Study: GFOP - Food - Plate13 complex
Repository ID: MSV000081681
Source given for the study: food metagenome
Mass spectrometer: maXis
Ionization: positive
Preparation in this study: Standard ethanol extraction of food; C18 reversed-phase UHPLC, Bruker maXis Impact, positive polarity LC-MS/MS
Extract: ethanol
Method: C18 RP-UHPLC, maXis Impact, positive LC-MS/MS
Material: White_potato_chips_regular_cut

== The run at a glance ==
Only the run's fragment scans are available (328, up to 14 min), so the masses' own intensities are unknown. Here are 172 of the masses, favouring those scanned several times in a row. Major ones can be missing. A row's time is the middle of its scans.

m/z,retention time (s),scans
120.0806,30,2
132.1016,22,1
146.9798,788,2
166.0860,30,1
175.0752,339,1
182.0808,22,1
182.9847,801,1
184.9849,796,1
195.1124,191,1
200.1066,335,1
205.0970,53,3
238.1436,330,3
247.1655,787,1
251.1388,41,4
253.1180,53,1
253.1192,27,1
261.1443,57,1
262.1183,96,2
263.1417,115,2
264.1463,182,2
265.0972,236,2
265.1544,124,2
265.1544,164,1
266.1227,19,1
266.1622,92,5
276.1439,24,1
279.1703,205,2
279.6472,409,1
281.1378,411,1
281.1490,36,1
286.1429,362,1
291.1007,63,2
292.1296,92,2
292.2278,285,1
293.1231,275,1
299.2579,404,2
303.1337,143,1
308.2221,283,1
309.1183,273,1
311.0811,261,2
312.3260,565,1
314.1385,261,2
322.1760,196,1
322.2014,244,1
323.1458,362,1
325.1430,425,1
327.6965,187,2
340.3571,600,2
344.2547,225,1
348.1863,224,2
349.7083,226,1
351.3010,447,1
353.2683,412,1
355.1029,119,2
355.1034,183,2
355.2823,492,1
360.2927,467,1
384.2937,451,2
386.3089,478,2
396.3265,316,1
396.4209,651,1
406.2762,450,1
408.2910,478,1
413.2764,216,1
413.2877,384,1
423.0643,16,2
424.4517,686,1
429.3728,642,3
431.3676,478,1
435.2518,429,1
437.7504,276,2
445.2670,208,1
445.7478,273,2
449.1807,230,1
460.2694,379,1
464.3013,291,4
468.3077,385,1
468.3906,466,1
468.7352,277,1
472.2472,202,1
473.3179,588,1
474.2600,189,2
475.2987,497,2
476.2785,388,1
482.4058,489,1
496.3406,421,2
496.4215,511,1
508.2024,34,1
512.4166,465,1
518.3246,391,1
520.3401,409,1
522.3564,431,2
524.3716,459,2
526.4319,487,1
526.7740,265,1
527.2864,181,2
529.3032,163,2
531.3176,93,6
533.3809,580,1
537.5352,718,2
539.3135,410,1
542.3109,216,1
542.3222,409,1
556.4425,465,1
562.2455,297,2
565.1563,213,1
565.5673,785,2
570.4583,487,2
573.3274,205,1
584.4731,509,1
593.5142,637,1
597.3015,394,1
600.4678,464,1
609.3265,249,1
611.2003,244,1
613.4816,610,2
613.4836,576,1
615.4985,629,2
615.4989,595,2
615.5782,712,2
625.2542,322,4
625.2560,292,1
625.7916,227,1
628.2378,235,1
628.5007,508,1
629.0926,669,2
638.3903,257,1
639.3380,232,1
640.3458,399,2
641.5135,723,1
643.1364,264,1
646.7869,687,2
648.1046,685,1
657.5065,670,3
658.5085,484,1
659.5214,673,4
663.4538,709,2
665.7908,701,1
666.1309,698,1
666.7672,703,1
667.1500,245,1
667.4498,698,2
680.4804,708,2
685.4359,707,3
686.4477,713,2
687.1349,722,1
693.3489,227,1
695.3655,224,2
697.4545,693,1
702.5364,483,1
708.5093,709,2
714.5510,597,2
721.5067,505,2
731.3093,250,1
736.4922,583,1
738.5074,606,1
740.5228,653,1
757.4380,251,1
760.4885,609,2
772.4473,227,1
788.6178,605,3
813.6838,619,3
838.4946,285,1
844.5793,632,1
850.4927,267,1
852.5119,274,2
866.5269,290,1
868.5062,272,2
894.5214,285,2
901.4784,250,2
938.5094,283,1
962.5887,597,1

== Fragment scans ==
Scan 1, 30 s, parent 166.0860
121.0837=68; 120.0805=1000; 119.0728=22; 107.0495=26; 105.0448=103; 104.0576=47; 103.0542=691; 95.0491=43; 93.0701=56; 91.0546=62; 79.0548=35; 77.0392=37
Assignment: Putatively Phenylalanine (C9H11NO2, [M+H]+): NC(Cc1ccccc1)C(=O)O Regioisomers cannot be ruled out by MS2.
Annotated peaks: 120.0805 C8H10N+ phenylalanine immonium; 103.0542 C8H7+; 95.0491 C6H7O+; 93.0701 C7H9+; 91.0546 C7H7+ benzyl/tropylium; 79.0548 C6H7+

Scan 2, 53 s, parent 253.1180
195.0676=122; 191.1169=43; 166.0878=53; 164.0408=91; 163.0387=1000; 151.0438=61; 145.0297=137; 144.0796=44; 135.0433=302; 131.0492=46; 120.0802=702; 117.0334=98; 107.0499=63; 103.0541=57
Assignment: [M+H]+ of C12H16N2O4; probably Ser-phe, NC(CO)C(=O)NC(Cc1ccccc1)C(=O)O or a near isomer. Estimated probability 0.81.
Annotated peaks: 191.1169 C11H15N2O+; 163.0387 C9H7O3+; 144.0796 C10H10N+; 135.0433 C8H7O2+; 131.0492 C9H7O+; 120.0802 C8H10N+; 117.0334 C8H5O+; 107.0499 C7H7O+; 103.0541 C8H7+
Ranked candidates for C12H16N2O4 [M+H]+: Ser-phe, NC(CO)C(=O)NC(Cc1ccccc1)C(=O)O 44%; something else 56%

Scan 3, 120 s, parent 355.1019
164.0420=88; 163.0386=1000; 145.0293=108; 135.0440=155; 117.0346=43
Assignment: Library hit: Chlorogenic Acid; C16H18O9; [M+H]+; O=C(C=Cc1ccc(O)c(O)c1)OC1CC(O)(C(=O)O)CC(O)C1O. The spectrum does not separate it from Cryptochlorogenic acid (O=C(C=Cc1ccc(O)c(O)c1)OC1C(O)CC(O)(C(=O)O)CC1O).
Annotated peaks: 163.0386 C9H7O3+; 135.0440 C8H7O2+

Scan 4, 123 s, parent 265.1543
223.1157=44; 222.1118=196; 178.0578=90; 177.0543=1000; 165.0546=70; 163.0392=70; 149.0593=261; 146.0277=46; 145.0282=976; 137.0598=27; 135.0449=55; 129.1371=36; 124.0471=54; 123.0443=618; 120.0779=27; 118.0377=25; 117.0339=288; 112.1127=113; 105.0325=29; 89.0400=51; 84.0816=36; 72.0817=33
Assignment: Level 3: C14H20N2O3 | [M+H]+ | Feruloylputrescine or isomer | COc1cc(C=CC(=O)NCCCCN)ccc1O.
Annotated peaks: 177.0543 C10H9O3+; 149.0593 C9H9O2+; 145.0282 C9H5O2+; 135.0449 C8H7O2+; 117.0339 C8H5O+; 105.0325 C7H5O+

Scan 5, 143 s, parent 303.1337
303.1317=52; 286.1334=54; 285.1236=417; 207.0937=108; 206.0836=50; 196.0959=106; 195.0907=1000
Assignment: [M+H]+ of C16H18N2O4; best candidate, uncertain: Aspergillspin B, OCC(O)C(O)CC(O)c1nccc2c1[nH]c1ccccc12. Estimated probability 0.62.
Annotated peaks: 303.1317 C16H19N2O4+ (precursor); 285.1236 C16H17N2O3+; 195.0907 C13H11N2+
Ranked candidates for C16H18N2O4 [M+H]+: Aspergillspin B, OCC(O)C(O)CC(O)c1nccc2c1[nH]c1ccccc12 62%; something else 38%

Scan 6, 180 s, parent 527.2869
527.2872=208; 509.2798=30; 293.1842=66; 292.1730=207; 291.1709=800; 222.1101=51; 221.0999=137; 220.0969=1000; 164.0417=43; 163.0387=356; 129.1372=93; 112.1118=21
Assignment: [M+H]+ of C28H38N4O6; best candidate, uncertain: O=C(C=Cc1ccc(O)c(O)c1)NCCCNCCCCNCCCNC(=O)C=Cc1ccc(O)c(O)c1. Estimated probability 0.64. Class: Cinnamic acids and derivatives.
Annotated peaks: 527.2872 C28H39N4O6+ (precursor); 293.1842 C16H25N2O3+; 291.1709 C16H23N2O3+; 220.0969 C12H14NO3+; 163.0387 C9H7O3+
Ranked candidates for C28H38N4O6 [M+H]+: O=C(C=Cc1ccc(O)c(O)c1)NCCCNCCCCNCCCNC(=O)C=Cc1ccc(O)c(O)c1 64%; NCCCNCCCCN(CCCNC(=O)C=Cc1ccc(O)c(O)c1)C(=O)C=Cc1ccc(O)c(O)c1 4%; NCCCN(CCCCN(CCCN)C(=O)C=Cc1ccc(O)c(O)c1)C(=O)C=Cc1ccc(O)c(O)c1 4%; something else 28%

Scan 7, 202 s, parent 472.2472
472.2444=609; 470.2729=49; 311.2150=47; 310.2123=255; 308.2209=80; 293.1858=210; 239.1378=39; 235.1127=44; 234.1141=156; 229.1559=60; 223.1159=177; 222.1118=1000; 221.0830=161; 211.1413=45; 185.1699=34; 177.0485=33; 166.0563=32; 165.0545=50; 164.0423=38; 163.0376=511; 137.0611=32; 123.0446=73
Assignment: [M+H]+ of C25H33N3O6; best candidate, uncertain: O=C(C=Cc1ccc(O)c(O)c1)NCCCCNCCCNC(=O)CCc1ccc(O)c(O)c1. Estimated probability 0.59.
Annotated peaks: 472.2444 C25H34N3O6+ (precursor); 310.2123 C16H28N3O3+; 308.2209 C18H30NO3+; 293.1858 C16H25N2O3+; 235.1127 C17H15O+; 234.1141 C16H14N2+•; 222.1118 C12H16NO3+; 221.0830 C15H11NO+•; 165.0545 C9H9O3+; 163.0376 C7H5N3O2+•; 123.0446 C7H7O2+
Ranked candidates for C25H33N3O6 [M+H]+: O=C(C=Cc1ccc(O)c(O)c1)NCCCCNCCCNC(=O)CCc1ccc(O)c(O)c1 59%; something else 41%

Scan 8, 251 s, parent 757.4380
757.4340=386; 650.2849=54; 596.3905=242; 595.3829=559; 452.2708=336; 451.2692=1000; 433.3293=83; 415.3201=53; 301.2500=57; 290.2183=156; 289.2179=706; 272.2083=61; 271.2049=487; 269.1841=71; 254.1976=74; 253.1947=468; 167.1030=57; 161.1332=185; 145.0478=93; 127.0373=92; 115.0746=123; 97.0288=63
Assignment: Tentatively CC1CCC2(OC1)OC1CC3C4CC(OC5OC(CO)C(OC6OC(CO)C(O)C(O)C6O)C(O)C5O)C5CC(O)CCC5(C)C4CCC3(C)C1C2C or a related isomer (C39H64O14, [M+H]+). Estimated probability 0.51.
Annotated peaks: 757.4340 C39H65O14+ (precursor); 596.3905 C33H56O9+•; 595.3829 C33H55O9+; 451.2692 C25H39O7+; 433.3293 C27H45O4+; 415.3201 C27H43O3+; 271.2049 C19H27O+; 253.1947 C19H25+; 161.1332 C12H17+; 115.0746 C6H11O2+; 97.0288 C5H5O2+

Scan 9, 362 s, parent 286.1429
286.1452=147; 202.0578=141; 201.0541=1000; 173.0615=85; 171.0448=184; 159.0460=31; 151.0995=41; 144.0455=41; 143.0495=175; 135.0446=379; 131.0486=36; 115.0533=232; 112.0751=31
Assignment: Neutral formula C17H19NO3 ([M+H]+); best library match Piperine, SMILES O=C(C=CC=Cc1ccc2c(c1)OCO2)N1CCCCC1. Regioisomers cannot be ruled out by MS2.
Annotated peaks: 286.1452 C17H20NO3+ (precursor); 201.0541 C12H9O3+; 171.0448 C11H7O2+; 143.0495 C10H7O+; 135.0446 C8H7O2+; 115.0533 C9H7+; 112.0751 C6H10NO+

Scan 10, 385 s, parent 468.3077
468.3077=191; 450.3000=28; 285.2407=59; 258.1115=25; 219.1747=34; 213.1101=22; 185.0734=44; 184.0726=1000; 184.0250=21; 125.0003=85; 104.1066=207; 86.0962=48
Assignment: Lipid: LPC 14:0 (C22H46NO7P, [M+H]+).
Annotated peaks: 468.3077 C22H47NO7P+ (precursor); 285.2407 C17H33O3+; 184.0726 C5H15NO4P+; 125.0003 C2H6O4P+; 104.1066 C5H14NO+; 86.0962 C5H12N+

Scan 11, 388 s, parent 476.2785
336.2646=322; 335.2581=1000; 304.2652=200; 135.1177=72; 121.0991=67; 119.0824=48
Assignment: LPE 18:3, C23H42NO7P, [M+H]+; lysophosphatidylethanolamine by its class-specific fragments. Double-bond position and branching are not determined.
Annotated peaks: 336.2646 C17H39NO3P+; 335.2581 C21H35O3+

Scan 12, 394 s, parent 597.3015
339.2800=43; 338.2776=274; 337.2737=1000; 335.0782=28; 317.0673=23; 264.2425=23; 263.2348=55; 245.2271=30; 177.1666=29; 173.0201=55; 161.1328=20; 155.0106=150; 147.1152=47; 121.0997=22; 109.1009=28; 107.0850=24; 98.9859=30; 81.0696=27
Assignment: Tentatively the lipid LPI 18:2 (C27H49O12P, [M+H]+). Estimated probability 0.67.
Annotated peaks: 337.2737 C21H37O3+; 173.0201 C3H10O6P+; 155.0106 C3H8O5P+

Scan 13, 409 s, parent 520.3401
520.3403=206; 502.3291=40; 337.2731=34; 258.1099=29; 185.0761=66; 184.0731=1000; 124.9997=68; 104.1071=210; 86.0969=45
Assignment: Fragments are those of a lysophosphatidylcholine. Mass fits LPC 18:2, C26H50NO7P, as [M+H]+.
Annotated peaks: 520.3403 C26H51NO7P+ (precursor); 502.3291 C26H49NO6P+; 184.0731 C5H15NO4P+; 124.9997 C2H6O4P+; 104.1071 C5H14NO+; 86.0969 C5H12N+

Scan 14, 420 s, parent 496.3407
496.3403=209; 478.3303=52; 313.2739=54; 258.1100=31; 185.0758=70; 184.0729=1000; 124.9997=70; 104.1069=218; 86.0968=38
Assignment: lysophosphatidylcholine; LPC 16:0; C24H50NO7P; [M+H]+. Branching and the place of the chain on the backbone are not determined.
Annotated peaks: 496.3403 C24H51NO7P+ (precursor); 478.3303 C24H49NO6P+; 313.2739 C19H37O3+; 184.0729 C5H15NO4P+; 124.9997 C2H6O4P+; 104.1069 C5H14NO+

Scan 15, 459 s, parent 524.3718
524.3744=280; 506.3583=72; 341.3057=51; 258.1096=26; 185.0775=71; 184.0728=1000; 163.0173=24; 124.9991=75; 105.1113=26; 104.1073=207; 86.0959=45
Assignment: [M+H]+ of LPC 18:0, C26H54NO7P (rule-based lipid annotation).
Annotated peaks: 524.3744 C26H55NO7P+ (precursor); 506.3583 C26H53NO6P+; 341.3057 C21H41O3+; 184.0728 C5H15NO4P+; 124.9991 C2H6O4P+; 104.1073 C5H14NO+; 86.0959 C5H12N+

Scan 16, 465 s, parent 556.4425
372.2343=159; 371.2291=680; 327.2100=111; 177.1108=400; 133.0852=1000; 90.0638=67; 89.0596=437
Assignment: [M+NH4]+ of C28H58O9; probably Octaethylene glycol monododecyl ether, CCCCCCCCCCCCOCCOCCOCCOCCOCCOCCOCCOCCO or a near isomer. Estimated probability 0.74.
Annotated peaks: 371.2291 C16H35O9+; 133.0852 C6H13O3+; 89.0596 C4H9O2+

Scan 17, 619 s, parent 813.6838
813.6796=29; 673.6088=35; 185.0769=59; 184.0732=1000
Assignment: sphingomyelin; SM 42:2;O2; C47H93N2O6P; [M+H]+.
Annotated peaks: 813.6796 C47H94N2O6P+ (precursor); 184.0732 C5H15NO4P+

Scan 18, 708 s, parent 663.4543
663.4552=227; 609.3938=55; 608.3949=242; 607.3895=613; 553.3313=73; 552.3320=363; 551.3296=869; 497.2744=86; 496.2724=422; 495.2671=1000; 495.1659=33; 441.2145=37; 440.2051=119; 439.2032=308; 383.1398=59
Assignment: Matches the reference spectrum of Tris(2,4-di-tert-butylphenyl)phosphate. Formula C42H63O4P, ion [M+H]+, structure CC(C)(C)c1ccc(OP(=O)(Oc2ccc(C(C)(C)C)cc2C(C)(C)C)Oc2ccc(C(C)(C)C)cc2C(C)(C)C)c(C(C)(C)C)c1. A positional isomer or stereoisomer could give the same spectrum.
Annotated peaks: 663.4552 C42H64O4P+ (precursor); 607.3895 C38H56O4P+; 551.3296 C34H48O4P+; 495.2671 C30H40O4P+; 439.2032 C26H32O4P+; 383.1398 C22H24O4P+

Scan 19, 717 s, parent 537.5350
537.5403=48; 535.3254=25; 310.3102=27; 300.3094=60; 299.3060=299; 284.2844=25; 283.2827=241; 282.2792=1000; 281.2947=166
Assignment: Tentatively N-[2-(hexadecanoylamino)ethyl]hexadecanamide, CCCCCCCCCCCCCCCC(=O)NCCNC(=O)CCCCCCCCCCCCCCC or a related isomer (C34H68N2O2, [M+H]+). Estimated probability 0.68.
Annotated peaks: 537.5403 C34H69N2O2+ (precursor); 299.3060 C18H39N2O+; 282.2792 C18H36NO+; 281.2947 C18H37N2+

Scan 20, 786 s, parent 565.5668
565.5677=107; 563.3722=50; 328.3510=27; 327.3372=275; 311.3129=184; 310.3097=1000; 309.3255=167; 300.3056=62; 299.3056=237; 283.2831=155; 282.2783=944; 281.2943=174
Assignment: Tentatively N-[2-(hexadecanoylamino)ethyl]octadecanamide, CCCCCCCCCCCCCCCCCC(=O)NCCNC(=O)CCCCCCCCCCCCCCC or a related isomer (C36H72N2O2, [M+H]+). Estimated probability 0.65.
Annotated peaks: 565.5677 C36H73N2O2+ (precursor); 327.3372 C20H43N2O+; 310.3097 C20H40NO+; 309.3255 C20H41N2+; 299.3056 C18H39N2O+; 282.2783 C18H36NO+; 281.2943 C18H37N2+

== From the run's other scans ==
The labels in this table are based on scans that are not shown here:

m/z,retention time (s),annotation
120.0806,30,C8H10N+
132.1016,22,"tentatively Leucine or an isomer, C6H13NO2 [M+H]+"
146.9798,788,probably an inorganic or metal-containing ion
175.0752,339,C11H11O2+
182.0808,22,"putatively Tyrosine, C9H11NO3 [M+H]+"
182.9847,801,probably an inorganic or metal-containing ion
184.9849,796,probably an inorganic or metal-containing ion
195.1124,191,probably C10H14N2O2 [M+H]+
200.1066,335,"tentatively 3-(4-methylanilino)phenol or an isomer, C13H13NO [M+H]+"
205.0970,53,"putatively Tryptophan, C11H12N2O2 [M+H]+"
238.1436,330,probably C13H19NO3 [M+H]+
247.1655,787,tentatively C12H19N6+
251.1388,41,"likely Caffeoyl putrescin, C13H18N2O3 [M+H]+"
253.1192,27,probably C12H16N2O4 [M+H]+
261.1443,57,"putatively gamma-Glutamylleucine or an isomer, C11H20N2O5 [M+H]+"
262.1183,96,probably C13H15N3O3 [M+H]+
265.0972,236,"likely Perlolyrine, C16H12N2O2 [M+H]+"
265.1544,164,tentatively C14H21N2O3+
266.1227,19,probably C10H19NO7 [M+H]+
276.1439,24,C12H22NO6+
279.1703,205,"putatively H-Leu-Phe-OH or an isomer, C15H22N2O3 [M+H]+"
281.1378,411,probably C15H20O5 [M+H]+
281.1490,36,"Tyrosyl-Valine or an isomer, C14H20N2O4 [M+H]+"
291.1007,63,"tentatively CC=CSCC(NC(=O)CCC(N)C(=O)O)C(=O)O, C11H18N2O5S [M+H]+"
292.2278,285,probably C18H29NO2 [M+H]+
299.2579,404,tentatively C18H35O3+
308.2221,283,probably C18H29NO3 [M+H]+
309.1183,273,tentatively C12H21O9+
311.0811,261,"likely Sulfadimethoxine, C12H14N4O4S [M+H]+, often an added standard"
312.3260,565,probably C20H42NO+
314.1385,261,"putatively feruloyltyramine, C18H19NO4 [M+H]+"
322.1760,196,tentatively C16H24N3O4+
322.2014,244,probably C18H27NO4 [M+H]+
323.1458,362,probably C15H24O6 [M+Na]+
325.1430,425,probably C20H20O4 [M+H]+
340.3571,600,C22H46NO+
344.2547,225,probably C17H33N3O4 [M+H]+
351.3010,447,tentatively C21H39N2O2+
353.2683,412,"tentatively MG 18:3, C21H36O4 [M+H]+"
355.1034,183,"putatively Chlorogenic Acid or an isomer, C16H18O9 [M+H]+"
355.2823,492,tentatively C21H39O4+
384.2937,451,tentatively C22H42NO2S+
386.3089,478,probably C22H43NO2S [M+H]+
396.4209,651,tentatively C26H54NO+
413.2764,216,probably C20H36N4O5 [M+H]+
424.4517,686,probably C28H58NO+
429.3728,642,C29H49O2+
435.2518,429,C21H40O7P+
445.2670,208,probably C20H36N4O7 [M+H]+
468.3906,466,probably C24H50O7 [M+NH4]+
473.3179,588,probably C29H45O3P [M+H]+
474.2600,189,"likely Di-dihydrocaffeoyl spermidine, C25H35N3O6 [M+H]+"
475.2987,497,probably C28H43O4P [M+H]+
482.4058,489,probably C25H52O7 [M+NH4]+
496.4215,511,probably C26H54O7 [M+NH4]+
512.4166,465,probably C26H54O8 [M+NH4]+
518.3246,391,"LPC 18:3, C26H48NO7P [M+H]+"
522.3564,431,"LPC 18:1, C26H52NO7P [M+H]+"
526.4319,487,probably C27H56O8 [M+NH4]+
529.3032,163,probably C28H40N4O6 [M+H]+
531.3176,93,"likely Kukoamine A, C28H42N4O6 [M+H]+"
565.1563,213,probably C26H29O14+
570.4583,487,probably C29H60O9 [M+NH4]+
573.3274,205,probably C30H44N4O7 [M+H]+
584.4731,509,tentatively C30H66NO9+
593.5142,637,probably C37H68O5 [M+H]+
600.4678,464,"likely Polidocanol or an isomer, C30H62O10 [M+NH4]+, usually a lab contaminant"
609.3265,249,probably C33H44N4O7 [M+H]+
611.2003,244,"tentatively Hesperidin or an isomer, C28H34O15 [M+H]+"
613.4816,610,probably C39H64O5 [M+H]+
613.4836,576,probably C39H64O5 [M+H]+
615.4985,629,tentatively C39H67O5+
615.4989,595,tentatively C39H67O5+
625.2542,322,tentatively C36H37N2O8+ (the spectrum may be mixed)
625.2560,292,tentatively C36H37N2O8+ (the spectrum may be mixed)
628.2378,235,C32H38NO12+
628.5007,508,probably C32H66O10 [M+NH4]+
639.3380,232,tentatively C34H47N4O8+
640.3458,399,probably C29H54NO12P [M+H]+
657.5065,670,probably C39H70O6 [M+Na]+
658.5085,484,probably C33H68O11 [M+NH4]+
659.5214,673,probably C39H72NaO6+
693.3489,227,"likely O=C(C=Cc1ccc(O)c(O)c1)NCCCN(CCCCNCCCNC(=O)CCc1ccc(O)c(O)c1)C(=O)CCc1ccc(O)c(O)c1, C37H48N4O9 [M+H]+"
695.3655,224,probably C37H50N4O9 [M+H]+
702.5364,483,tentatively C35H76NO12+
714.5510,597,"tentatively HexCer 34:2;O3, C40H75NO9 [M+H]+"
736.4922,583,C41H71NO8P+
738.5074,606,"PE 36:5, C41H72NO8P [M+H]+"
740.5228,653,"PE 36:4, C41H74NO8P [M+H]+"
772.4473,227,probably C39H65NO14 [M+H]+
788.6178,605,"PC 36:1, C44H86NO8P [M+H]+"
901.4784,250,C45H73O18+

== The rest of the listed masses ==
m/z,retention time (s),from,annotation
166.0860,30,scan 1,"putatively Phenylalanine, C9H11NO2 [M+H]+"
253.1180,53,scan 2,"likely Ser-phe or an isomer, C12H16N2O4 [M+H]+"
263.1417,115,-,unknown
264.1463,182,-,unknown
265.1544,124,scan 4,"tentatively Feruloylputrescine or an isomer, C14H20N2O3 [M+H]+"
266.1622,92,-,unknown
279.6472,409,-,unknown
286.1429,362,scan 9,"putatively Piperine, C17H19NO3 [M+H]+"
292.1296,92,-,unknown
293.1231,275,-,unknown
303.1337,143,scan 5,"tentatively Aspergillspin B, C16H18N2O4 [M+H]+"
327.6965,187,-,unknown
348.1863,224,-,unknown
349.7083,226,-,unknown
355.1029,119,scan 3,"putatively Chlorogenic Acid or an isomer, C16H18O9 [M+H]+"
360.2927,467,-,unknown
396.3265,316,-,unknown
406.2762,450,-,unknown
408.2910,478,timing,probably [M+Na]+ of the molecule that gives 386.3089 (C22H43NO2S)
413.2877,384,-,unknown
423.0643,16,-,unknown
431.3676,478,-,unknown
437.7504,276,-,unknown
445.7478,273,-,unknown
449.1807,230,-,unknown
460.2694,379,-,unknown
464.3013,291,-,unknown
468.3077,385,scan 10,"LPC 14:0, C22H46NO7P [M+H]+"
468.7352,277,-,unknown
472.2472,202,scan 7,"tentatively O=C(C=Cc1ccc(O)c(O)c1)NCCCCNCCCNC(=O)CCc1ccc(O)c(O)c1, C25H33N3O6 [M+H]+"
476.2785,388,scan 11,"LPE 18:3, C23H42NO7P [M+H]+"
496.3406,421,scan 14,"LPC 16:0, C24H50NO7P [M+H]+"
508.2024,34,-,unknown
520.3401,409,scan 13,"LPC 18:2, C26H50NO7P [M+H]+"
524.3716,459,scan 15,"LPC 18:0, C26H54NO7P [M+H]+"
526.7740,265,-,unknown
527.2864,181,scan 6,"tentatively O=C(C=Cc1ccc(O)c(O)c1)NCCCNCCCCNCCCNC(=O)C=Cc1ccc(O)c(O)c1, C28H38N4O6 [M+H]+"
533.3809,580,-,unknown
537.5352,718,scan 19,"tentatively N-[2-(hexadecanoylamino)ethyl]hexadecanamide or an isomer, C34H68N2O2 [M+H]+, usually a lab contaminant"
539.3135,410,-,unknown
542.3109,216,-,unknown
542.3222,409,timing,probably [M+Na]+ of the molecule that gives 520.3401 (LPC 18:2)
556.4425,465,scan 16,"likely Octaethylene glycol monododecyl ether or an isomer, C28H58O9 [M+NH4]+, usually a lab contaminant"
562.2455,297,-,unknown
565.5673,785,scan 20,"tentatively N-[2-(hexadecanoylamino)ethyl]octadecanamide or an isomer, C36H72N2O2 [M+H]+, usually a lab contaminant"
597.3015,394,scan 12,"tentatively LPI 18:2, C27H49O12P [M+H]+"
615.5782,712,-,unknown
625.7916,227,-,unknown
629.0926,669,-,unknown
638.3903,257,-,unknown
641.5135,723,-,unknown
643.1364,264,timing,"probably [2M+Na]+ of the molecule that gives 311.0811 (likely Sulfadimethoxine), often an added standard"
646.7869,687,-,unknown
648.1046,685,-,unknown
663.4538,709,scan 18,"putatively Tris(2,4-di-tert-butylphenyl)phosphate, C42H63O4P [M+H]+, usually a lab contaminant"
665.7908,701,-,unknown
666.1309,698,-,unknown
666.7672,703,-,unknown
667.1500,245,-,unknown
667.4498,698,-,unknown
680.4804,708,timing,"probably [M+NH4]+ of the molecule that gives 663.4538 (putatively Tris(2,4-di-tert-butylphenyl)phosphate), usually a lab contaminant"
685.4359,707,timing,"probably [M+Na]+ of the molecule that gives 663.4538 (putatively Tris(2,4-di-tert-butylphenyl)phosphate), usually a lab contaminant"
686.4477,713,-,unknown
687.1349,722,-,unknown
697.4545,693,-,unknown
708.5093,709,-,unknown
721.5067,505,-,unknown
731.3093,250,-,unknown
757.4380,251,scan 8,"tentatively CC1CCC2(OC1)OC1CC3C4CC(OC5OC(CO)C(OC6OC(CO)C(O)C(O)C6O)C(O)C5O)C5CC(O)CCC5(C)C4CCC3(C)C1C2C or an isomer, C39H64O14 [M+H]+"
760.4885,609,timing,probably [M+Na]+ of the molecule that gives 738.5074 (PE 36:5)
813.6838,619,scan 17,"SM 42:2;O2, C47H93N2O6P [M+H]+"
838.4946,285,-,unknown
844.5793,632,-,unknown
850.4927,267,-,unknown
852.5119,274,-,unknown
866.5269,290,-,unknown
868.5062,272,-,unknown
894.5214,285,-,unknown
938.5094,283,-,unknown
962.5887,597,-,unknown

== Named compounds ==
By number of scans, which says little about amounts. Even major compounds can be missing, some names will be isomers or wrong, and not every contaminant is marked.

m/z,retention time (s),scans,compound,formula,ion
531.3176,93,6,likely Kukoamine A,C28H42N4O6,[M+H]+
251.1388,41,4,likely Caffeoyl putrescin,C13H18N2O3,[M+H]+
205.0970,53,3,putatively Tryptophan,C11H12N2O2,[M+H]+
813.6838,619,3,SM 42:2;O2,C47H93N2O6P,[M+H]+
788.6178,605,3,PC 36:1,C44H86NO8P,[M+H]+
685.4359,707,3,"putatively Tris(2,4-di-tert-butylphenyl)phosphate, usually a lab contaminant",C42H63O4P,probably [M+Na]+
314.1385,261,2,putatively feruloyltyramine,C18H19NO4,[M+H]+
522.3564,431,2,LPC 18:1,C26H52NO7P,[M+H]+
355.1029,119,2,putatively Chlorogenic Acid or an isomer,C16H18O9,[M+H]+
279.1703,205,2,putatively H-Leu-Phe-OH or an isomer,C15H22N2O3,[M+H]+
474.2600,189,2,likely Di-dihydrocaffeoyl spermidine,C25H35N3O6,[M+H]+
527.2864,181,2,tentatively O=C(C=Cc1ccc(O)c(O)c1)NCCCNCCCCNCCCNC(=O)C=Cc1ccc(O)c(O)c1,C28H38N4O6,[M+H]+
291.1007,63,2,tentatively CC=CSCC(NC(=O)CCC(N)C(=O)O)C(=O)O,C11H18N2O5S,[M+H]+
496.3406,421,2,LPC 16:0,C24H50NO7P,[M+H]+
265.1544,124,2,tentatively Feruloylputrescine or an isomer,C14H20N2O3,[M+H]+
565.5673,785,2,"tentatively N-[2-(hexadecanoylamino)ethyl]octadecanamide or an isomer, usually a lab contaminant",C36H72N2O2,[M+H]+
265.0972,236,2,likely Perlolyrine,C16H12N2O2,[M+H]+
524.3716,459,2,LPC 18:0,C26H54NO7P,[M+H]+
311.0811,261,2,"likely Sulfadimethoxine, often an added standard",C12H14N4O4S,[M+H]+
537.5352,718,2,"tentatively N-[2-(hexadecanoylamino)ethyl]hexadecanamide or an isomer, usually a lab contaminant",C34H68N2O2,[M+H]+
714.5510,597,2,tentatively HexCer 34:2;O3,C40H75NO9,[M+H]+
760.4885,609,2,PE 36:5,C41H72NO8P,probably [M+Na]+
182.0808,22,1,putatively Tyrosine,C9H11NO3,[M+H]+
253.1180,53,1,likely Ser-phe or an isomer,C12H16N2O4,[M+H]+
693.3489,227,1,likely O=C(C=Cc1ccc(O)c(O)c1)NCCCN(CCCCNCCCNC(=O)CCc1ccc(O)c(O)c1)C(=O)CCc1ccc(O)c(O)c1,C37H48N4O9,[M+H]+
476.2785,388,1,LPE 18:3,C23H42NO7P,[M+H]+
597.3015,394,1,tentatively LPI 18:2,C27H49O12P,[M+H]+
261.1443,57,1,putatively gamma-Glutamylleucine or an isomer,C11H20N2O5,[M+H]+
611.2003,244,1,tentatively Hesperidin or an isomer,C28H34O15,[M+H]+
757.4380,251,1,tentatively CC1CCC2(OC1)OC1CC3C4CC(OC5OC(CO)C(OC6OC(CO)C(O)C(O)C6O)C(O)C5O)C5CC(O)CCC5(C)C4CCC3(C)C1C2C or an isomer,C39H64O14,[M+H]+
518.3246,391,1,LPC 18:3,C26H48NO7P,[M+H]+
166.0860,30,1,putatively Phenylalanine,C9H11NO2,[M+H]+
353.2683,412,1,tentatively MG 18:3,C21H36O4,[M+H]+
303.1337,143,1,tentatively Aspergillspin B,C16H18N2O4,[M+H]+
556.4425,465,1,"likely Octaethylene glycol monododecyl ether or an isomer, usually a lab contaminant",C28H58O9,[M+NH4]+
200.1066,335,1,tentatively 3-(4-methylanilino)phenol or an isomer,C13H13NO,[M+H]+
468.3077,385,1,LPC 14:0,C22H46NO7P,[M+H]+
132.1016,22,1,tentatively Leucine or an isomer,C6H13NO2,[M+H]+
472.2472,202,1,tentatively O=C(C=Cc1ccc(O)c(O)c1)NCCCCNCCCNC(=O)CCc1ccc(O)c(O)c1,C25H33N3O6,[M+H]+
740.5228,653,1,PE 36:4,C41H74NO8P,[M+H]+
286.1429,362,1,putatively Piperine,C17H19NO3,[M+H]+
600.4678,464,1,"likely Polidocanol or an isomer, usually a lab contaminant",C30H62O10,[M+NH4]+
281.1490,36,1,Tyrosyl-Valine or an isomer,C14H20N2O4,[M+H]+
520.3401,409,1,LPC 18:2,C26H50NO7P,[M+H]+